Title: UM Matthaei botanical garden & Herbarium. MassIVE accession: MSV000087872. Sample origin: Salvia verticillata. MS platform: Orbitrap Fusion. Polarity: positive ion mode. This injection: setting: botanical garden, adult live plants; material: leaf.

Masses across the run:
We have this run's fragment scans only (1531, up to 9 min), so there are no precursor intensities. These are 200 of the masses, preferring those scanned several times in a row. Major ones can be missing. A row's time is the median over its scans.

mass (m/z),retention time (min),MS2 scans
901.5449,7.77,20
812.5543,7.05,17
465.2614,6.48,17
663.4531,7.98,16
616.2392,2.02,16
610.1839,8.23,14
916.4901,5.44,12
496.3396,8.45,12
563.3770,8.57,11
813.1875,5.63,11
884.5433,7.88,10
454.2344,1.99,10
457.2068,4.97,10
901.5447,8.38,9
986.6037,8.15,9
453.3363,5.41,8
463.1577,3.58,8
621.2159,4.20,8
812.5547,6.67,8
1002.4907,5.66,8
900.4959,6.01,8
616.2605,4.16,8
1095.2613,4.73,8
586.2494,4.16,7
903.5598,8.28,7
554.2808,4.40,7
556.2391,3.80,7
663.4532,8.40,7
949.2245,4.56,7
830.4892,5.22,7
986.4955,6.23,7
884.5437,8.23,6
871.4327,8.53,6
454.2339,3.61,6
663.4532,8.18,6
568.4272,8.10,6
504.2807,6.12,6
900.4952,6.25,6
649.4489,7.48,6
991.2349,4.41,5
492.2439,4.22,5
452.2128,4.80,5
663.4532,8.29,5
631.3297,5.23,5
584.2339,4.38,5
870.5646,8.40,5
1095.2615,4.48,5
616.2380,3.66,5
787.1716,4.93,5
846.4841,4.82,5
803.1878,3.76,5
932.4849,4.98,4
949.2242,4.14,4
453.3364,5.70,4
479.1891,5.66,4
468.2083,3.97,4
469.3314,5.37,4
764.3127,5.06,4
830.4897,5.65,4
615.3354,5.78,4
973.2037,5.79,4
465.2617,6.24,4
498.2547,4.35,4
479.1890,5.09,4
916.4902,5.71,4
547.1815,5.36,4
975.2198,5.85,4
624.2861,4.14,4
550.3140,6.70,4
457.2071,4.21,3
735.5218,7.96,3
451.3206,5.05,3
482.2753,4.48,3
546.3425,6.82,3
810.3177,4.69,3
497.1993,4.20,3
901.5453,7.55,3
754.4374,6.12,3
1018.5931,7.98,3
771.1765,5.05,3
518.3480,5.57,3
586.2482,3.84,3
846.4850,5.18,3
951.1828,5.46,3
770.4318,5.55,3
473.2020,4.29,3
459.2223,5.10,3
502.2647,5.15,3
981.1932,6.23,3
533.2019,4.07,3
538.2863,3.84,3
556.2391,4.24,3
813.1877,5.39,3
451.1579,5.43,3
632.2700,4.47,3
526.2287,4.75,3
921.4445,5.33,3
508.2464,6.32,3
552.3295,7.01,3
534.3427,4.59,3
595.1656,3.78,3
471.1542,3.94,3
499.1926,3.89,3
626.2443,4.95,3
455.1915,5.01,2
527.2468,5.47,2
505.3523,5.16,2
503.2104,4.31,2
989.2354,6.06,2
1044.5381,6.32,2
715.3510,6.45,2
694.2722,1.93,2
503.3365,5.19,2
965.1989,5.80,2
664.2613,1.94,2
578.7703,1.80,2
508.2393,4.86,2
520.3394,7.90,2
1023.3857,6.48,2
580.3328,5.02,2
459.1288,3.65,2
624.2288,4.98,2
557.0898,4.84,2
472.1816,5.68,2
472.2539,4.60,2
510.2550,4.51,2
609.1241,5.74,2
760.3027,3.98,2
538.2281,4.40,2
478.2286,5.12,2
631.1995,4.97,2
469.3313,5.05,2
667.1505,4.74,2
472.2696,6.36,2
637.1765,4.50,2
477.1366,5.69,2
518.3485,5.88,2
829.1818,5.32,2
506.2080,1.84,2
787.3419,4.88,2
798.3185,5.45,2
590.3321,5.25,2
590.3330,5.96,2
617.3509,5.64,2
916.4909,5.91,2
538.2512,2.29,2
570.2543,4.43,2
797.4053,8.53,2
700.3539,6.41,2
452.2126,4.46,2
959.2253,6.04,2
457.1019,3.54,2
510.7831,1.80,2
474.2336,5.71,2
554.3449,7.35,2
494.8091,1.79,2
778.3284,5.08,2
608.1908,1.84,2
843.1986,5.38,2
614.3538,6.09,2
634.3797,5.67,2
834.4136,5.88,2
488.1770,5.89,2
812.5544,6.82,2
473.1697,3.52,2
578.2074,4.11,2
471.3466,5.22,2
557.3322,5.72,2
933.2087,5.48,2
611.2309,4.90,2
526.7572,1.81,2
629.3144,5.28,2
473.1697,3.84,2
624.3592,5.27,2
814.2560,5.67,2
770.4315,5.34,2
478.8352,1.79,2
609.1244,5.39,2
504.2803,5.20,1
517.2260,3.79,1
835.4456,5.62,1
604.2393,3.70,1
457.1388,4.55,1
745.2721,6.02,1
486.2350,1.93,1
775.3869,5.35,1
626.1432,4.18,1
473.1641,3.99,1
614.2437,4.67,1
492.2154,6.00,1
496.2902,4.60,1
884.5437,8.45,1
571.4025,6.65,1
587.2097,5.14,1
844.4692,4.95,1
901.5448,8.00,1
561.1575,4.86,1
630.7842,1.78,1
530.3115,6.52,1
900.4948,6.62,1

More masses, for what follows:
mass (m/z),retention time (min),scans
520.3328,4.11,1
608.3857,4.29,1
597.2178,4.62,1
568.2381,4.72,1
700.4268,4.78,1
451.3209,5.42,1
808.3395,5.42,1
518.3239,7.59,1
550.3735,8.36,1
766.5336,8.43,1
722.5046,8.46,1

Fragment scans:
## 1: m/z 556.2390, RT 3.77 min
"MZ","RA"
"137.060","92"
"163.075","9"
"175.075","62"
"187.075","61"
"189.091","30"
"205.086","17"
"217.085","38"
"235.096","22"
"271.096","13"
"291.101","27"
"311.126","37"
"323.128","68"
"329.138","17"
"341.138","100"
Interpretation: Level 2: C26H34O12 | [M+NH4]+ | c1(C(O)C2COC(c3ccc(OC4OC(CO)C(O)C(O)C4O)c(OC)c3)C2CO)ccc(O)c(OC)c1 Could also be olivil 4-O-glucopyranoside (COc1cc(CC2(O)COC(c3ccc(OC4OC(CO)C(O)C(O)C4O)c(OC)c3)C2CO)ccc1O).
Peak assignments: 137.060 C8H9O2+; 163.075 C10H11O2+; 175.075 C11H11O2+; 187.075 C12H11O2+; 189.091 C12H13O2+; 205.086 C12H13O3+; 217.085 C13H13O3+; 235.096 C13H15O4+; 271.096 C16H15O4+; 291.101 C19H15O3+; 329.138 C19H21O5+

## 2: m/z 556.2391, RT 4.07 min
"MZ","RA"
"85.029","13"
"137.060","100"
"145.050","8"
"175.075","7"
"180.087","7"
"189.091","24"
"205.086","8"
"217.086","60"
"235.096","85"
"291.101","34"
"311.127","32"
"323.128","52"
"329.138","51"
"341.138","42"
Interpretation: [M+NH4]+ of C26H34O12; a weak lead is COc1cc(C2OCC(C(O)c3ccc(OC4OC(CO)C(O)C(O)C4O)c(OC)c3)C2CO)ccc1O or something close to it. Estimated probability 0.51. Class: Lignan glycosides.
Peak assignments: 85.029 C4H5O2+; 137.060 C8H9O2+; 145.050 C6H9O4+; 175.075 C11H11O2+; 180.087 C6H14NO5+; 189.091 C12H13O2+; 205.086 C12H13O3+; 217.086 C13H13O3+; 235.096 C13H15O4+; 291.101 C19H15O3+; 329.138 C19H21O5+

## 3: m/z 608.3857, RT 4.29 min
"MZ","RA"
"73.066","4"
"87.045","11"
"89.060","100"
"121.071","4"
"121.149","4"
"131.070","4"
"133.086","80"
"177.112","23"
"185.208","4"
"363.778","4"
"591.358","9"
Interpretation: [M+NH4]+ of C26H54O14. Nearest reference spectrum HO-PEG13-OH, OCCOCCOCCOCCOCCOCCOCCOCCOCCOCCOCCOCCOCCO; the fit is partial, so an isomer is as likely.
Peak assignments: 73.066 C4H9O+; 87.045 C4H7O2+; 89.060 C4H9O2+; 133.086 C6H13O3+; 177.112 C8H17O4+

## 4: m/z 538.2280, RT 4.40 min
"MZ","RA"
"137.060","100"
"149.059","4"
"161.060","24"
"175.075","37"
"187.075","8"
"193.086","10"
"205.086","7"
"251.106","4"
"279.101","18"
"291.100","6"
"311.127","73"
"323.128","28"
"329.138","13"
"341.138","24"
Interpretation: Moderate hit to Dehydrodiconiferyl alcohol 4-O-beta-D-glucopyranoside, COc1cc(C2Oc3c(OC)cc(C=CCO)cc3C2CO)ccc1OC1OC(CO)C(O)C(O)C1O; C26H32O11 as [M+NH4]+. The formula is firmer than the structure.
Peak assignments: 137.060 C8H9O2+; 149.059 C9H9O2+; 161.060 C10H9O2+; 175.075 C11H11O2+; 187.075 C12H11O2+; 193.086 C11H13O3+; 205.086 C12H13O3+; 251.106 C17H15O2+; 279.101 C18H15O3+; 291.100 C19H15O3+; 311.127 C19H19O4+; 329.138 C19H21O5+; 341.138 C20H21O5+

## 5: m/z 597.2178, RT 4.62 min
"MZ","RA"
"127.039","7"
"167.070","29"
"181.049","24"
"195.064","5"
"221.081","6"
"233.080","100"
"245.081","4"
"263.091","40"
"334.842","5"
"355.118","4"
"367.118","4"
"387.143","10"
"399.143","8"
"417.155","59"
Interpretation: [M+H]+ of C28H36O14; a weak lead is COc1cc(C(=O)C2COC(c3cc(OC)c(OC4OC(CO)C(O)C(O)C4O)c(OC)c3)C2CO)cc(OC)c1O or something close to it. Estimated probability 0.51.
Peak assignments: 127.039 C6H7O3+; 167.070 C9H11O3+; 181.049 C9H9O4+; 195.064 C10H11O4+; 221.081 C12H13O4+; 233.080 C13H13O4+; 245.081 C14H13O4+; 263.091 C14H15O5+; 355.118 C20H19O6+; 387.143 C21H23O7+; 399.143 C22H23O7+; 417.155 C22H25O8+

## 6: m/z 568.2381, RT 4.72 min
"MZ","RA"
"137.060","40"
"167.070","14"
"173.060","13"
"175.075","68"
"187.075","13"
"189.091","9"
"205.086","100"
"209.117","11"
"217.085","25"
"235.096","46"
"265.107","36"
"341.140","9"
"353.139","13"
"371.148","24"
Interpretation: [M+NH4]+ of C27H34O12; a weak lead is Isoeucommin A, COc1cc(C2OCC3C(c4cc(OC)c(O)c(OC)c4)OCC23)ccc1OC1OC(CO)C(O)C(O)C1O or something close to it. Estimated probability 0.52.
Candidates for C27H34O12 [M+NH4]+, with the chance of each: Isoeucommin A, COc1cc(C2OCC3C(c4cc(OC)c(O)c(OC)c4)OCC23)ccc1OC1OC(CO)C(O)C(O)C1O: 0.26; Eucommin A, COc1cc(C2OCC3C(c4cc(OC)c(OC5OC(CO)C(O)C(O)C5O)c(OC)c4)OCC23)ccc1O: 0.11; something else: 0.63
Peak assignments: 137.060 C8H9O2+; 167.070 C9H11O3+; 173.060 C11H9O2+; 175.075 C11H11O2+; 187.075 C12H11O2+; 189.091 C12H13O2+; 205.086 C12H13O3+; 209.117 C12H17O3+; 217.085 C13H13O3+; 235.096 C13H15O4+; 265.107 C14H17O5+; 341.140 C20H21O5+; 371.148 C21H23O6+

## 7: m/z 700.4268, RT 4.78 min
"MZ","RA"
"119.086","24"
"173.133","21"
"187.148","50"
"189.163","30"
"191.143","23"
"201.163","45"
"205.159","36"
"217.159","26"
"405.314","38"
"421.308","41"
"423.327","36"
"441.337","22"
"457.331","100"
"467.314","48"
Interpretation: Likely CC1(C)CCC2(C(=O)OC3OC(CO)C(O)C(O)C3O)CCC3(C)C(=CCC4C5(C)CC(O)C(O)C(C)(CO)C5C(O)CC43C)C2C1O or a close isomer (C36H58O12, [M+NH4]+). Estimated probability 0.77. Class: Prenol lipids.
Peak assignments: 119.086 C9H11+; 173.133 C13H17+; 187.148 C14H19+; 189.163 C14H21+; 191.143 C13H19O+; 201.163 C15H21+; 205.159 C14H21O+; 217.159 C15H21O+; 441.337 C29H45O3+; 457.331 C29H45O4+

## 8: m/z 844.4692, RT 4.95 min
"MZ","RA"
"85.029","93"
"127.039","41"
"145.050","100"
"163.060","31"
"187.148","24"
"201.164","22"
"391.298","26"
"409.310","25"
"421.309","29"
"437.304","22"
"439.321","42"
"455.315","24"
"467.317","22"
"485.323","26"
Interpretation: [M+NH4]+ of C42H66O16; a weak lead is CC1CCC2(C(=O)OC3OC(COC4OC(CO)C(O)C(O)C4O)C(O)C(O)C3O)CCC3(C)C(=CCC4C5(C)CCC(O)C(C)(C(=O)O)C5CCC43C)C2C1(C)O or something close to it. Estimated probability 0.55.
Peak assignments: 85.029 C4H5O2+; 127.039 C6H7O3+; 145.050 C6H9O4+; 163.060 C6H11O5+; 187.148 C14H19+; 201.164 C15H21+; 391.298 C28H39O+; 409.310 C28H41O2+; 421.309 C29H41O2+; 437.304 C29H41O3+; 439.321 C29H43O3+; 455.315 C29H43O4+; 467.317 C30H43O4+

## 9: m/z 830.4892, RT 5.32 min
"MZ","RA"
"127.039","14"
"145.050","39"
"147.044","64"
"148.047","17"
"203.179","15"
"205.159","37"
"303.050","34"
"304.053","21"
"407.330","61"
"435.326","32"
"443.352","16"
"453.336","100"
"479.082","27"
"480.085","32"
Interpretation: [M+NH4]+ of C42H68O15; a weak lead is 3-Glu-28-Glu-Bayogenin (NMR), CC1(C)CCC2(C(=O)OC3OC(CO)C(O)C(O)C3O)CCC3(C)C(=CCC4C5(C)CC(O)C(OC6OC(CO)C(O)C(O)C6O)C(C)(CO)C5CCC43C)C2C1 or something close to it. Estimated probability 0.58. Class: Prenol lipids.
Peak assignments: 127.039 C6H7O3+; 145.050 C6H9O4+; 147.044 C9H7O2+; 203.179 C15H23+; 205.159 C14H21O+; 303.050 C15H11O7+; 407.330 C29H43O+; 435.326 C30H43O2+; 443.352 C29H47O3+; 453.336 C30H45O3+

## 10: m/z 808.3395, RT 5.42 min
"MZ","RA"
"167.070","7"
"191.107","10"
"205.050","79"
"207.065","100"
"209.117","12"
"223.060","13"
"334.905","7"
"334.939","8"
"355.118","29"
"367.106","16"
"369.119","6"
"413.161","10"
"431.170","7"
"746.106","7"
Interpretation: [M+NH4]+ of C39H50O17; a weak lead is COc1cc(C=CC(=O)OCC2OC(OCC(Cc3cc(OC)c(O)c(OC)c3)C(CO)Cc3cc(OC)c(O)c(OC)c3)C(O)C(O)C2O)cc(OC)c1O or something close to it. Estimated probability 0.51.
Candidates for C39H50O17 [M+NH4]+, with the chance of each: COc1cc(C=CC(=O)OCC2OC(OCC(Cc3cc(OC)c(O)c(OC)c3)C(CO)Cc3cc(OC)c(O)c(OC)c3)C(O)C(O)C2O)cc(OC)c1O: 0.36; something else: 0.64
Peak assignments: 167.070 C9H11O3+; 191.107 C12H15O2+; 205.050 C11H9O4+; 207.065 C11H11O4+; 209.117 C12H17O3+; 223.060 C11H11O5+; 355.118 C20H19O6+; 367.106 C20H17NO6+•; 369.119 C17H21O9+; 413.161 C23H25O7+; 431.170 C23H27O8+

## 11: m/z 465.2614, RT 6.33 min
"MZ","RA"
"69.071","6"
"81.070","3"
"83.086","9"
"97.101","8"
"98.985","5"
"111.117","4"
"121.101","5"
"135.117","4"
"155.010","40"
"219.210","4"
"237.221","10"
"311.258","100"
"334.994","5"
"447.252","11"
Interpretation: Tentatively the lipid LPG 16:1 (C22H43O9P, [M+H-H2O]+). Estimated probability 0.61.
Peak assignments: 69.071 C5H9+; 83.086 C6H11+; 97.101 C7H13+; 98.985 H4O4P+; 111.117 C8H15+; 121.101 C9H13+; 155.010 C3H8O5P+; 237.221 C16H29O+; 311.258 C19H35O3+; 447.252 C22H40O7P+ loss of H2O

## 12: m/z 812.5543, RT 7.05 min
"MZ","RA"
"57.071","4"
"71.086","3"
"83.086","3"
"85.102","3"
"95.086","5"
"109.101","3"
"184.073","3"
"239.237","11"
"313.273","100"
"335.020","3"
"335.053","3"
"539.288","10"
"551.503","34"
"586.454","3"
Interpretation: SQDG 16:0_16:0, C41H78O12S, [M+NH4]+; sulfoquinovosyldiacylglycerol by its class-specific fragments. The spectrum gives chain length, not branching or attachment site.
Peak assignments: 57.071 C4H9+; 95.086 C7H11+; 239.237 C16H31O+; 313.273 C19H37O3+; 539.288 C25H47O10S+; 551.503 C35H67O4+

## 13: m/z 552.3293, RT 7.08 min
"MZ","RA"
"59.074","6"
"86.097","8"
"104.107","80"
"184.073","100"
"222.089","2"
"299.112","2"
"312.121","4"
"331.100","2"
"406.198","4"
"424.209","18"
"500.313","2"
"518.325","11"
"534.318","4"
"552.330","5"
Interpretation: Tentatively the lipid LPC 18:2;O2 (C26H50NO9P, [M+H]+). Estimated probability 0.91.
Peak assignments: 86.097 C5H12N+; 104.107 C5H14NO+; 184.073 C5H15NO4P+; 424.209 C18H35NO8P+; 552.330 precursor

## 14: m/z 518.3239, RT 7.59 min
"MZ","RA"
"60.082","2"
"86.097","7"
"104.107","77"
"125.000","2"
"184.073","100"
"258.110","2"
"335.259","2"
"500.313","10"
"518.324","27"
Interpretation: Lipid: LPC 18:3 (C26H48NO7P, [M+H]+).
Peak assignments: 86.097 C5H12N+; 104.107 C5H14NO+; 184.073 C5H15NO4P+; 500.313 C26H47NO6P+ loss of H2O; 518.324 precursor

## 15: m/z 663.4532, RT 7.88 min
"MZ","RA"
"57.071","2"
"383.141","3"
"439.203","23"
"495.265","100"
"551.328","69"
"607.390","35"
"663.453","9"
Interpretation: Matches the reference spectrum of Tris(2,4-di-tert-butylphenyl)phosphate. Formula C42H63O4P, ion [M+H]+, structure CC(C)(C)c1cc(C(C)(C)C)ccc1OP(=O)(Oc1ccc(C(C)(C)C)cc1C(C)(C)C)Oc1ccc(C(C)(C)C)cc1C(C)(C)C.
Peak assignments: 383.141 C22H24O4P+; 439.203 C26H32O4P+; 495.265 C30H40O4P+; 551.328 C34H48O4P+; 607.390 C38H56O4P+ loss of C4H8; 663.453 precursor

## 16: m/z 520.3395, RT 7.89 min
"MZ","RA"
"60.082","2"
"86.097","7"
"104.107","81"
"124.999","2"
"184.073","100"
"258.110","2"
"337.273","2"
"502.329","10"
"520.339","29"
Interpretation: Level 3: LPC 18:2 | C26H50NO7P | [M+H]+. The chain is known only by its carbons and double bonds.
Peak assignments: 86.097 C5H12N+; 104.107 C5H14NO+; 184.073 C5H15NO4P+; 502.329 C26H49NO6P+ loss of H2O; 520.339 precursor

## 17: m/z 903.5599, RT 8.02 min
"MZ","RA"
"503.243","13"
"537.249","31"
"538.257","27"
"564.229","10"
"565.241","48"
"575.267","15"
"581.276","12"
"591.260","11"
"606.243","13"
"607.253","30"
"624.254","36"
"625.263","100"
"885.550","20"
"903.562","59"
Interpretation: [M+H]+ of C55H74N4O7; a weak lead is C=Cc1c(C)c2cc3nc(c4c5nc(cc6[nH]c(cc1[nH]2)c(C)c6CC)C(C)=C5C(=O)OC4(O)C(=O)OC)C(CCC(=O)OCC=C(C)CCCC(C)CCCC(C)CCCC(C)C)C3C or something close to it. Estimated probability 0.61.
Peak assignments: 537.249 C32H33N4O4+; 575.267 C35H35N4O4+; 581.276 C34H37N4O5+; 591.260 C35H35N4O5+; 607.253 C35H35N4O6+; 625.263 C35H37N4O7+; 885.550 C55H73N4O6+ loss of H2O; 903.562 precursor

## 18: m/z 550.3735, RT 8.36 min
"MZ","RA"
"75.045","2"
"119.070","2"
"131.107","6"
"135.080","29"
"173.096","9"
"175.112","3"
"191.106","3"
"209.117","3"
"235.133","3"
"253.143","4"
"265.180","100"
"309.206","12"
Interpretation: [M+NH4]+ of C31H48O7; best candidate, uncertain: CCCCOCCOCC(O)COc1ccc(C(C)(C)c2ccc(OCC(O)COCCCC)cc2)cc1. Estimated probability 0.65.
Candidates for C31H48O7 [M+NH4]+, with the chance of each: CCCCOCCOCC(O)COc1ccc(C(C)(C)c2ccc(OCC(O)COCCCC)cc2)cc1: 0.65; CC(C)COCCOCC(O)COc1ccc(C(C)(C)c2ccc(OCC(O)COCC(C)C)cc2)cc1 (in silico): 0.03; something else: 0.32
Peak assignments: 131.107 C7H15O2+; 135.080 C9H11O+; 173.096 C12H13O+; 253.143 C14H21O4+; 265.180 C16H25O3+; 309.206 C18H29O4+

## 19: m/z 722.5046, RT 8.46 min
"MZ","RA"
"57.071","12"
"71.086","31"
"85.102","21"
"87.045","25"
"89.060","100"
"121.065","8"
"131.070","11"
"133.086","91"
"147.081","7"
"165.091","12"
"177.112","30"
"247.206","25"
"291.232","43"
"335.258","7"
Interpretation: [M+NH4]+ of C37H68O12; a weak lead is CCCCCCCCCc1ccc(OCCOCCOCCOCCOCCOCCOCCOCCOCCOCCOCCO)cc1 or something close to it. Estimated probability 0.52.
Candidates for C37H68O12 [M+NH4]+, with the chance of each: CCCCCCCCCc1ccc(OCCOCCOCCOCCOCCOCCOCCOCCOCCOCCOCCO)cc1: 0.37; CCCCCCC(C)(C)c1ccc(OCCOCCOCCOCCOCCOCCOCCOCCOCCOCCOCCO)cc1: 0.11; CCC(C)CCC(CC)c1ccc(OCCOCCOCCOCCOCCOCCOCCOCCOCCOCCOCCO)cc1: 0.06; something else: 0.46
Peak assignments: 57.071 C4H9+; 71.086 C5H11+; 85.102 C6H13+; 87.045 C4H7O2+; 89.060 C4H9O2+; 121.065 C8H9O+; 131.070 C6H11O3+; 133.086 C6H13O3+; 147.081 C10H11O+; 165.091 C10H13O2+; 177.112 C8H17O4+; 247.206 C17H27O+; 291.232 C19H31O2+; 335.258 C21H35O3+

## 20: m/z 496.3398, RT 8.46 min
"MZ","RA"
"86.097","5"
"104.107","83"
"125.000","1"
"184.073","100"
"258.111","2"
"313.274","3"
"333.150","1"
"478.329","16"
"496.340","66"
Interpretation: Fragments are those of a lysophosphatidylcholine. Mass fits LPC 16:0, C24H50NO7P, as [M+H]+.
Peak assignments: 86.097 C5H12N+; 104.107 C5H14NO+; 184.073 C5H15NO4P+; 478.329 C24H49NO6P+ loss of H2O; 496.340 precursor

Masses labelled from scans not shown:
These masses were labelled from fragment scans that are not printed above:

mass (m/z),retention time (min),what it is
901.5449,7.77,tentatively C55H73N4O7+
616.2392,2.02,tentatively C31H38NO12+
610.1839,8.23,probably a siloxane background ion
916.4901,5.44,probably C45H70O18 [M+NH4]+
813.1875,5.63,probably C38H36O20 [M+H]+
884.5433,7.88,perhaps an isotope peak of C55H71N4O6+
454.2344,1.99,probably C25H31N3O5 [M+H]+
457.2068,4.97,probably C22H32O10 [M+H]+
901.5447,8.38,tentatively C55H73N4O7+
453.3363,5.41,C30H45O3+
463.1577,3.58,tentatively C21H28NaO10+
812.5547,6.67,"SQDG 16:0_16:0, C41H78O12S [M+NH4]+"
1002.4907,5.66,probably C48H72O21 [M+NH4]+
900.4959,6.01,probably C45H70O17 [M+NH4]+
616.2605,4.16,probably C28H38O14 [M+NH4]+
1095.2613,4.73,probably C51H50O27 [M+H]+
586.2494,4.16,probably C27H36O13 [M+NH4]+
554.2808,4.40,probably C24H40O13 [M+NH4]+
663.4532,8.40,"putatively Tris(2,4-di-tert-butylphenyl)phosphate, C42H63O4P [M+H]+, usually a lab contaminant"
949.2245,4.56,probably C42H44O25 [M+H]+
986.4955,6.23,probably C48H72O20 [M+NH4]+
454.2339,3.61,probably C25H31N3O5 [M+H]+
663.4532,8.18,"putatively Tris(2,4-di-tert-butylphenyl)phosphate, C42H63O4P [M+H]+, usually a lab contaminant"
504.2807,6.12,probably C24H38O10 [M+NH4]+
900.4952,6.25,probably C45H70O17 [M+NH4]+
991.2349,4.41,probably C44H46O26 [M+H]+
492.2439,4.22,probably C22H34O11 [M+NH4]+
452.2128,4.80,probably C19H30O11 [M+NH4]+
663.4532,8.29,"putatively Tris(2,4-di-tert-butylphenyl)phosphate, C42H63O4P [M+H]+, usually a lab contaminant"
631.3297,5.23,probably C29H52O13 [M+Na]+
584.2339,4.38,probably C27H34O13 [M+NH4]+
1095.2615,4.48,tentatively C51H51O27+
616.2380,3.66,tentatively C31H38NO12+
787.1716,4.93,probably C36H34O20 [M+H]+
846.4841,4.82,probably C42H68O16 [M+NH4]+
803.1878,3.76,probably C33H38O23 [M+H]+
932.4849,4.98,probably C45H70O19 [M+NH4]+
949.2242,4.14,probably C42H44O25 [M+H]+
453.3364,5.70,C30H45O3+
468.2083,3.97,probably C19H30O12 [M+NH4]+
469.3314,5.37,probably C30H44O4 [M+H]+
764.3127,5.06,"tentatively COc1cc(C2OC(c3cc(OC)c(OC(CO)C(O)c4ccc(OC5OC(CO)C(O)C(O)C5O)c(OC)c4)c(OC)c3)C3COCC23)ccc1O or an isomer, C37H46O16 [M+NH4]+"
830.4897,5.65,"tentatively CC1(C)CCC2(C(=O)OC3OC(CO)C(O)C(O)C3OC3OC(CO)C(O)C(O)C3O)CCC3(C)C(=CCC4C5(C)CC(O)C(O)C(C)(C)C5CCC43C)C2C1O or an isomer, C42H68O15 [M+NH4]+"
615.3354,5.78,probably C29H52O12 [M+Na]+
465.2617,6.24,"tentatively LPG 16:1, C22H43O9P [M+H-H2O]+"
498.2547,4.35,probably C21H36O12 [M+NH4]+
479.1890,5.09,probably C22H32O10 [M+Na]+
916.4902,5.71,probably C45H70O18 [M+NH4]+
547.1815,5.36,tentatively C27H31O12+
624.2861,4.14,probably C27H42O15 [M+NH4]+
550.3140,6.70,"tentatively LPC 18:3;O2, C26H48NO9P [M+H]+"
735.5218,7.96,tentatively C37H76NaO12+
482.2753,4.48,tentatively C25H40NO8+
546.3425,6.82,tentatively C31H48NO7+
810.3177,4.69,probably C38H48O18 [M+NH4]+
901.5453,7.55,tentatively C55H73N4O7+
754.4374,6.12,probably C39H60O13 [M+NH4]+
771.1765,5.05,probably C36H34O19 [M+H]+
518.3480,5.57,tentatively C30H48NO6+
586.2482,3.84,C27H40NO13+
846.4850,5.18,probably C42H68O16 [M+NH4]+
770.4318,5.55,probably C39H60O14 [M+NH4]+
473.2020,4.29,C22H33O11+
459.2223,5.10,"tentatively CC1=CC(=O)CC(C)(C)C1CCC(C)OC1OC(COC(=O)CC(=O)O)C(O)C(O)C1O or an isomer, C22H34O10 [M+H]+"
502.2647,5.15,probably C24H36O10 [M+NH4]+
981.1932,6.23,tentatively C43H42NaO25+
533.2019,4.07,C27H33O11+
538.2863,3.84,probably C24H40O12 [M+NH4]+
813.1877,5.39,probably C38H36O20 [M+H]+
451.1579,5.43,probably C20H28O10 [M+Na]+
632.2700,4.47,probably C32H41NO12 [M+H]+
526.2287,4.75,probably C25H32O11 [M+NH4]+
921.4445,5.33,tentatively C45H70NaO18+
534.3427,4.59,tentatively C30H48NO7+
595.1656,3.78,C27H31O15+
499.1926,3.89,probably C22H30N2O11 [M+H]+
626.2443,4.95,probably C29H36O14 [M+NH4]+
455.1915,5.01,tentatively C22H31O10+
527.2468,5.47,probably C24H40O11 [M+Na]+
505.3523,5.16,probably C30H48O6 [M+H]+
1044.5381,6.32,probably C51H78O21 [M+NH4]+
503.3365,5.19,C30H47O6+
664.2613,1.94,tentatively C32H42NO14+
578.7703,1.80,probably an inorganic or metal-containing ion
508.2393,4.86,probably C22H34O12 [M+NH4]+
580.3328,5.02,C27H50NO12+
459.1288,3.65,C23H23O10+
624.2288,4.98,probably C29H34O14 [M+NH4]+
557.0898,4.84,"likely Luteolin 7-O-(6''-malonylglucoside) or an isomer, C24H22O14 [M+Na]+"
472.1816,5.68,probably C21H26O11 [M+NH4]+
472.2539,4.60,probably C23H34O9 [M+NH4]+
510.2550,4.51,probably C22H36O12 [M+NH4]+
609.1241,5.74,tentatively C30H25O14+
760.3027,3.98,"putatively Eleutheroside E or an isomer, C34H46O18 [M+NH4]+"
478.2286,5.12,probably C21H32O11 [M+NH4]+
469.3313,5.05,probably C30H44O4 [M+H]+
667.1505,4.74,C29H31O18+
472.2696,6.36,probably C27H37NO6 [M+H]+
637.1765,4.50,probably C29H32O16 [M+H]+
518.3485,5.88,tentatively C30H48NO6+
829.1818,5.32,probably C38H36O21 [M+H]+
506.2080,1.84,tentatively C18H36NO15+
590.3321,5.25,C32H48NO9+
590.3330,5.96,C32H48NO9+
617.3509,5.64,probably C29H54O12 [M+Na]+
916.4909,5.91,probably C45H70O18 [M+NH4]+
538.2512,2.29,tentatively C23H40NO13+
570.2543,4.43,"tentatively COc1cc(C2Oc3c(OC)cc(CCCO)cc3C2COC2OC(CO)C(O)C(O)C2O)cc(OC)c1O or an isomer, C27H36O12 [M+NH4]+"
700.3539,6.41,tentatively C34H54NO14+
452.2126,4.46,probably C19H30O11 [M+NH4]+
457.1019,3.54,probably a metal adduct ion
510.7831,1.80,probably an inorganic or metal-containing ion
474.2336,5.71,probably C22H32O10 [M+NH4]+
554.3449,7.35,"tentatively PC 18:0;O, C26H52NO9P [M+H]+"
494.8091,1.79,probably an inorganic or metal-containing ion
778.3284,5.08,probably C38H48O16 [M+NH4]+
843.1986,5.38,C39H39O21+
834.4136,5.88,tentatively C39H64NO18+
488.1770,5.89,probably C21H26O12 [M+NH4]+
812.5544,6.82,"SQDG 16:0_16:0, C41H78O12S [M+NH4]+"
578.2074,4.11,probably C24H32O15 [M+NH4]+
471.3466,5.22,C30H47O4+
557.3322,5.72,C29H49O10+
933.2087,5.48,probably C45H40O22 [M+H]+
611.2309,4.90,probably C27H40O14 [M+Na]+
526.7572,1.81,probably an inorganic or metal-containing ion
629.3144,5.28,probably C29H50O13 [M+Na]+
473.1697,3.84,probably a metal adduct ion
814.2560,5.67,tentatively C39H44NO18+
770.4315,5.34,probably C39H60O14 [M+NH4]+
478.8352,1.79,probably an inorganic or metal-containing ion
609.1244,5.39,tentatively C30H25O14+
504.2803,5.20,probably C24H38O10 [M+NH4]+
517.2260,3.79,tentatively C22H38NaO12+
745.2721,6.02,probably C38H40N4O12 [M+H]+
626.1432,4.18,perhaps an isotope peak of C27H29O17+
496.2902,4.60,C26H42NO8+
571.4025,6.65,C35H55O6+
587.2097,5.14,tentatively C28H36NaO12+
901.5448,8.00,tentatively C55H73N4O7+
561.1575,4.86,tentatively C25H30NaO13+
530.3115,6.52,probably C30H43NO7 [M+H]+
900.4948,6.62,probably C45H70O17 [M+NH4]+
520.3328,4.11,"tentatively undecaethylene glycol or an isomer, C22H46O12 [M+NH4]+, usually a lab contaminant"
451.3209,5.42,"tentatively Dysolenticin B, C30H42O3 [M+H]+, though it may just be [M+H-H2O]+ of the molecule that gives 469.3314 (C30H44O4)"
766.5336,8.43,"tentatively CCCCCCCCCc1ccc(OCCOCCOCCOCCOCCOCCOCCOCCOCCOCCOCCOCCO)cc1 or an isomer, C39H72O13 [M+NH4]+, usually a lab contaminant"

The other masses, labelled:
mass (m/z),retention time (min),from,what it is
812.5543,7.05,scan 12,"SQDG 16:0_16:0, C41H78O12S [M+NH4]+"
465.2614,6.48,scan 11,"tentatively LPG 16:1, C22H43O9P [M+H-H2O]+"
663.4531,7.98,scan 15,"putatively Tris(2,4-di-tert-butylphenyl)phosphate, C42H63O4P [M+H]+, usually a lab contaminant"
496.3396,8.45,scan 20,"LPC 16:0, C24H50NO7P [M+H]+"
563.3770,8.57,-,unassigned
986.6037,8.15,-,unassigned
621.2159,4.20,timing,probably [M+Na]+ of the molecule that gives 616.2605 (C28H38O14)
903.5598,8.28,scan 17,"tentatively C=Cc1c(C)c2cc3nc(c4c5nc(cc6[nH]c(cc1[nH]2)c(C)c6CC)C(C)=C5C(=O)OC4(O)C(=O)OC)C(CCC(=O)OCC=C(C)CCCC(C)CCCC(C)CCCC(C)C)C3C or an isomer, C55H74N4O7 [M+H]+"
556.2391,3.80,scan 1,"putatively COc1cc(C(O)C2COC(c3ccc(OC4OC(CO)C(O)C(O)C4O)c(OC)c3)C2CO)ccc1O or an isomer, C26H34O12 [M+NH4]+"
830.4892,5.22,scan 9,"tentatively 3-Glu-28-Glu-Bayogenin (NMR) or an isomer, C42H68O15 [M+NH4]+"
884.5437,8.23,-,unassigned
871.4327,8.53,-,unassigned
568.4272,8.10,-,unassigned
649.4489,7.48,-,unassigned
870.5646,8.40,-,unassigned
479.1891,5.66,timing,probably [M+Na]+ of the molecule that gives 474.2336 (C22H32O10)
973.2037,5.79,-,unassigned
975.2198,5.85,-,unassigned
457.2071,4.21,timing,probably [M+H-H2O]+ of the molecule that gives 492.2439 (C22H34O11)
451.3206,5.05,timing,probably [M+H-H2O]+ of the molecule that gives 469.3313 (C30H44O4)
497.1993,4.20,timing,probably [M+Na]+ of the molecule that gives 492.2439 (C22H34O11)
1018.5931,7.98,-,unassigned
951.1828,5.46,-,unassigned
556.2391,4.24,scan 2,"tentatively COc1cc(C2OCC(C(O)c3ccc(OC4OC(CO)C(O)C(O)C4O)c(OC)c3)C2CO)ccc1O or an isomer, C26H34O12 [M+NH4]+"
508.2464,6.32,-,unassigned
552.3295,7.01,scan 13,"tentatively LPC 18:2;O2, C26H50NO9P [M+H]+"
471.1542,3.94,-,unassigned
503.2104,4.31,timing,probably [M+Na]+ of the molecule that gives 498.2547 (C21H36O12)
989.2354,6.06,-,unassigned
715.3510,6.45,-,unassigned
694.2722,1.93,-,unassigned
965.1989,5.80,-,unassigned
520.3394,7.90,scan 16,"LPC 18:2, C26H50NO7P [M+H]+"
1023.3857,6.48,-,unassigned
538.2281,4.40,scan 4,"tentatively Dehydrodiconiferyl alcohol 4-O-beta-D-glucopyranoside or an isomer, C26H32O11 [M+NH4]+"
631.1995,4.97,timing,probably [M+Na]+ of the molecule that gives 626.2443 (C29H36O14)
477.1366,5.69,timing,probably [M+Na]+ of the molecule that gives 472.1816 (C21H26O11)
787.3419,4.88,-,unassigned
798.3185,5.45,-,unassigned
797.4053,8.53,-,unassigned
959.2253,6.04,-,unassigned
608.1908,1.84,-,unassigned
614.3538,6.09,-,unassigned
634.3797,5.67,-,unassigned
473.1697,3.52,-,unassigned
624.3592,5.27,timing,probably [M+NH4]+ of the molecule that gives 629.3144 (C29H50O13)
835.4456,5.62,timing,probably [M+Na]+ of the molecule that gives 830.4897 (C42H68O15)
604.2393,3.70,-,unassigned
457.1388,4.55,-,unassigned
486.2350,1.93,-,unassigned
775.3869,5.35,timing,probably [M+Na]+ of the molecule that gives 770.4315 (C39H60O14)
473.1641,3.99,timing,probably [M+Na]+ of the molecule that gives 468.2083 (C19H30O12)
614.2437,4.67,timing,probably [M+NH4]+ of the molecule that gives 597.2178 (C28H36O14)
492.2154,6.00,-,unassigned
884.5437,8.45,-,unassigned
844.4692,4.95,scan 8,"tentatively CC1CCC2(C(=O)OC3OC(COC4OC(CO)C(O)C(O)C4O)C(O)C(O)C3O)CCC3(C)C(=CCC4C5(C)CCC(O)C(C)(C(=O)O)C5CCC43C)C2C1(C)O or an isomer, C42H66O16 [M+NH4]+"
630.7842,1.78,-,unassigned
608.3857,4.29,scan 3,"tentatively HO-PEG13-OH or an isomer, C26H54O14 [M+NH4]+, usually a lab contaminant"
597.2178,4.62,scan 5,"tentatively COc1cc(C(=O)C2COC(c3cc(OC)c(OC4OC(CO)C(O)C(O)C4O)c(OC)c3)C2CO)cc(OC)c1O or an isomer, C28H36O14 [M+H]+"
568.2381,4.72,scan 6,"tentatively Isoeucommin A or an isomer, C27H34O12 [M+NH4]+"
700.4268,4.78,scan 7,"likely CC1(C)CCC2(C(=O)OC3OC(CO)C(O)C(O)C3O)CCC3(C)C(=CCC4C5(C)CC(O)C(O)C(C)(CO)C5C(O)CC43C)C2C1O or an isomer, C36H58O12 [M+NH4]+"
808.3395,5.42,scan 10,"tentatively COc1cc(C=CC(=O)OCC2OC(OCC(Cc3cc(OC)c(O)c(OC)c3)C(CO)Cc3cc(OC)c(O)c(OC)c3)C(O)C(O)C2O)cc(OC)c1O or an isomer, C39H50O17 [M+NH4]+"
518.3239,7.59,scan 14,"LPC 18:3, C26H48NO7P [M+H]+"
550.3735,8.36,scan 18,"tentatively CCCCOCCOCC(O)COc1ccc(C(C)(C)c2ccc(OCC(O)COCCCC)cc2)cc1, C31H48O7 [M+NH4]+, usually a lab contaminant"
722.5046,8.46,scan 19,"tentatively CCCCCCCCCc1ccc(OCCOCCOCCOCCOCCOCCOCCOCCOCCOCCOCCO)cc1 or an isomer, C37H68O12 [M+NH4]+, usually a lab contaminant"

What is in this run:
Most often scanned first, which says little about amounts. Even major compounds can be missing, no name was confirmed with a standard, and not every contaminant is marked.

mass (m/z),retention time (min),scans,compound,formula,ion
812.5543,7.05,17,SQDG 16:0_16:0,C41H78O12S,[M+NH4]+
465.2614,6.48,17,tentatively LPG 16:1,C22H43O9P,[M+H-H2O]+
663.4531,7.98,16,"putatively Tris(2,4-di-tert-butylphenyl)phosphate, usually a lab contaminant",C42H63O4P,[M+H]+
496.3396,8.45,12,LPC 16:0,C24H50NO7P,[M+H]+
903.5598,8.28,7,tentatively C=Cc1c(C)c2cc3nc(c4c5nc(cc6[nH]c(cc1[nH]2)c(C)c6CC)C(C)=C5C(=O)OC4(O)C(=O)OC)C(CCC(=O)OCC=C(C)CCCC(C)CCCC(C)CCCC(C)C)C3C or an isomer,C55H74N4O7,[M+H]+
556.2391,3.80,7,putatively COc1cc(C(O)C2COC(c3ccc(OC4OC(CO)C(O)C(O)C4O)c(OC)c3)C2CO)ccc1O or an isomer,C26H34O12,[M+NH4]+
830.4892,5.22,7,tentatively 3-Glu-28-Glu-Bayogenin (NMR) or an isomer,C42H68O15,[M+NH4]+
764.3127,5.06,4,tentatively COc1cc(C2OC(c3cc(OC)c(OC(CO)C(O)c4ccc(OC5OC(CO)C(O)C(O)C5O)c(OC)c4)c(OC)c3)C3COCC23)ccc1O or an isomer,C37H46O16,[M+NH4]+
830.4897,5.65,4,tentatively CC1(C)CCC2(C(=O)OC3OC(CO)C(O)C(O)C3OC3OC(CO)C(O)C(O)C3O)CCC3(C)C(=CCC4C5(C)CC(O)C(O)C(C)(C)C5CCC43C)C2C1O or an isomer,C42H68O15,[M+NH4]+
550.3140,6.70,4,tentatively LPC 18:3;O2,C26H48NO9P,[M+H]+
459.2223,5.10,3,tentatively CC1=CC(=O)CC(C)(C)C1CCC(C)OC1OC(COC(=O)CC(=O)O)C(O)C(O)C1O or an isomer,C22H34O10,[M+H]+
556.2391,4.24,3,tentatively COc1cc(C2OCC(C(O)c3ccc(OC4OC(CO)C(O)C(O)C4O)c(OC)c3)C2CO)ccc1O or an isomer,C26H34O12,[M+NH4]+
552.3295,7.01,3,tentatively LPC 18:2;O2,C26H50NO9P,[M+H]+
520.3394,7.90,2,LPC 18:2,C26H50NO7P,[M+H]+
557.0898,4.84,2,likely Luteolin 7-O-(6''-malonylglucoside) or an isomer,C24H22O14,[M+Na]+
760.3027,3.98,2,putatively Eleutheroside E or an isomer,C34H46O18,[M+NH4]+
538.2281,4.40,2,tentatively Dehydrodiconiferyl alcohol 4-O-beta-D-glucopyranoside or an isomer,C26H32O11,[M+NH4]+
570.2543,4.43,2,tentatively COc1cc(C2Oc3c(OC)cc(CCCO)cc3C2COC2OC(CO)C(O)C(O)C2O)cc(OC)c1O or an isomer,C27H36O12,[M+NH4]+
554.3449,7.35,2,tentatively PC 18:0;O,C26H52NO9P,[M+H]+
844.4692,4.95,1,tentatively CC1CCC2(C(=O)OC3OC(COC4OC(CO)C(O)C(O)C4O)C(O)C(O)C3O)CCC3(C)C(=CCC4C5(C)CCC(O)C(C)(C(=O)O)C5CCC43C)C2C1(C)O or an isomer,C42H66O16,[M+NH4]+
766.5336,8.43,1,"tentatively CCCCCCCCCc1ccc(OCCOCCOCCOCCOCCOCCOCCOCCOCCOCCOCCOCCO)cc1 or an isomer, usually a lab contaminant",C39H72O13,[M+NH4]+
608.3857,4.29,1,"tentatively HO-PEG13-OH or an isomer, usually a lab contaminant",C26H54O14,[M+NH4]+
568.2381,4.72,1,tentatively Isoeucommin A or an isomer,C27H34O12,[M+NH4]+
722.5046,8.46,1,"tentatively CCCCCCCCCc1ccc(OCCOCCOCCOCCOCCOCCOCCOCCOCCOCCOCCO)cc1 or an isomer, usually a lab contaminant",C37H68O12,[M+NH4]+
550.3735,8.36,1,"tentatively CCCCOCCOCC(O)COc1ccc(C(C)(C)c2ccc(OCC(O)COCCCC)cc2)cc1, usually a lab contaminant",C31H48O7,[M+NH4]+
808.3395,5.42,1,tentatively COc1cc(C=CC(=O)OCC2OC(OCC(Cc3cc(OC)c(O)c(OC)c3)C(CO)Cc3cc(OC)c(O)c(OC)c3)C(O)C(O)C2O)cc(OC)c1O or an isomer,C39H50O17,[M+NH4]+
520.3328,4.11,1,"tentatively undecaethylene glycol or an isomer, usually a lab contaminant",C22H46O12,[M+NH4]+
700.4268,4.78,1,likely CC1(C)CCC2(C(=O)OC3OC(CO)C(O)C(O)C3O)CCC3(C)C(=CCC4C5(C)CC(O)C(O)C(C)(CO)C5C(O)CC43C)C2C1O or an isomer,C36H58O12,[M+NH4]+
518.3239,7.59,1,LPC 18:3,C26H48NO7P,[M+H]+
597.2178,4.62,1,tentatively COc1cc(C(=O)C2COC(c3cc(OC)c(OC4OC(CO)C(O)C(O)C4O)c(OC)c3)C2CO)cc(OC)c1O or an isomer,C28H36O14,[M+H]+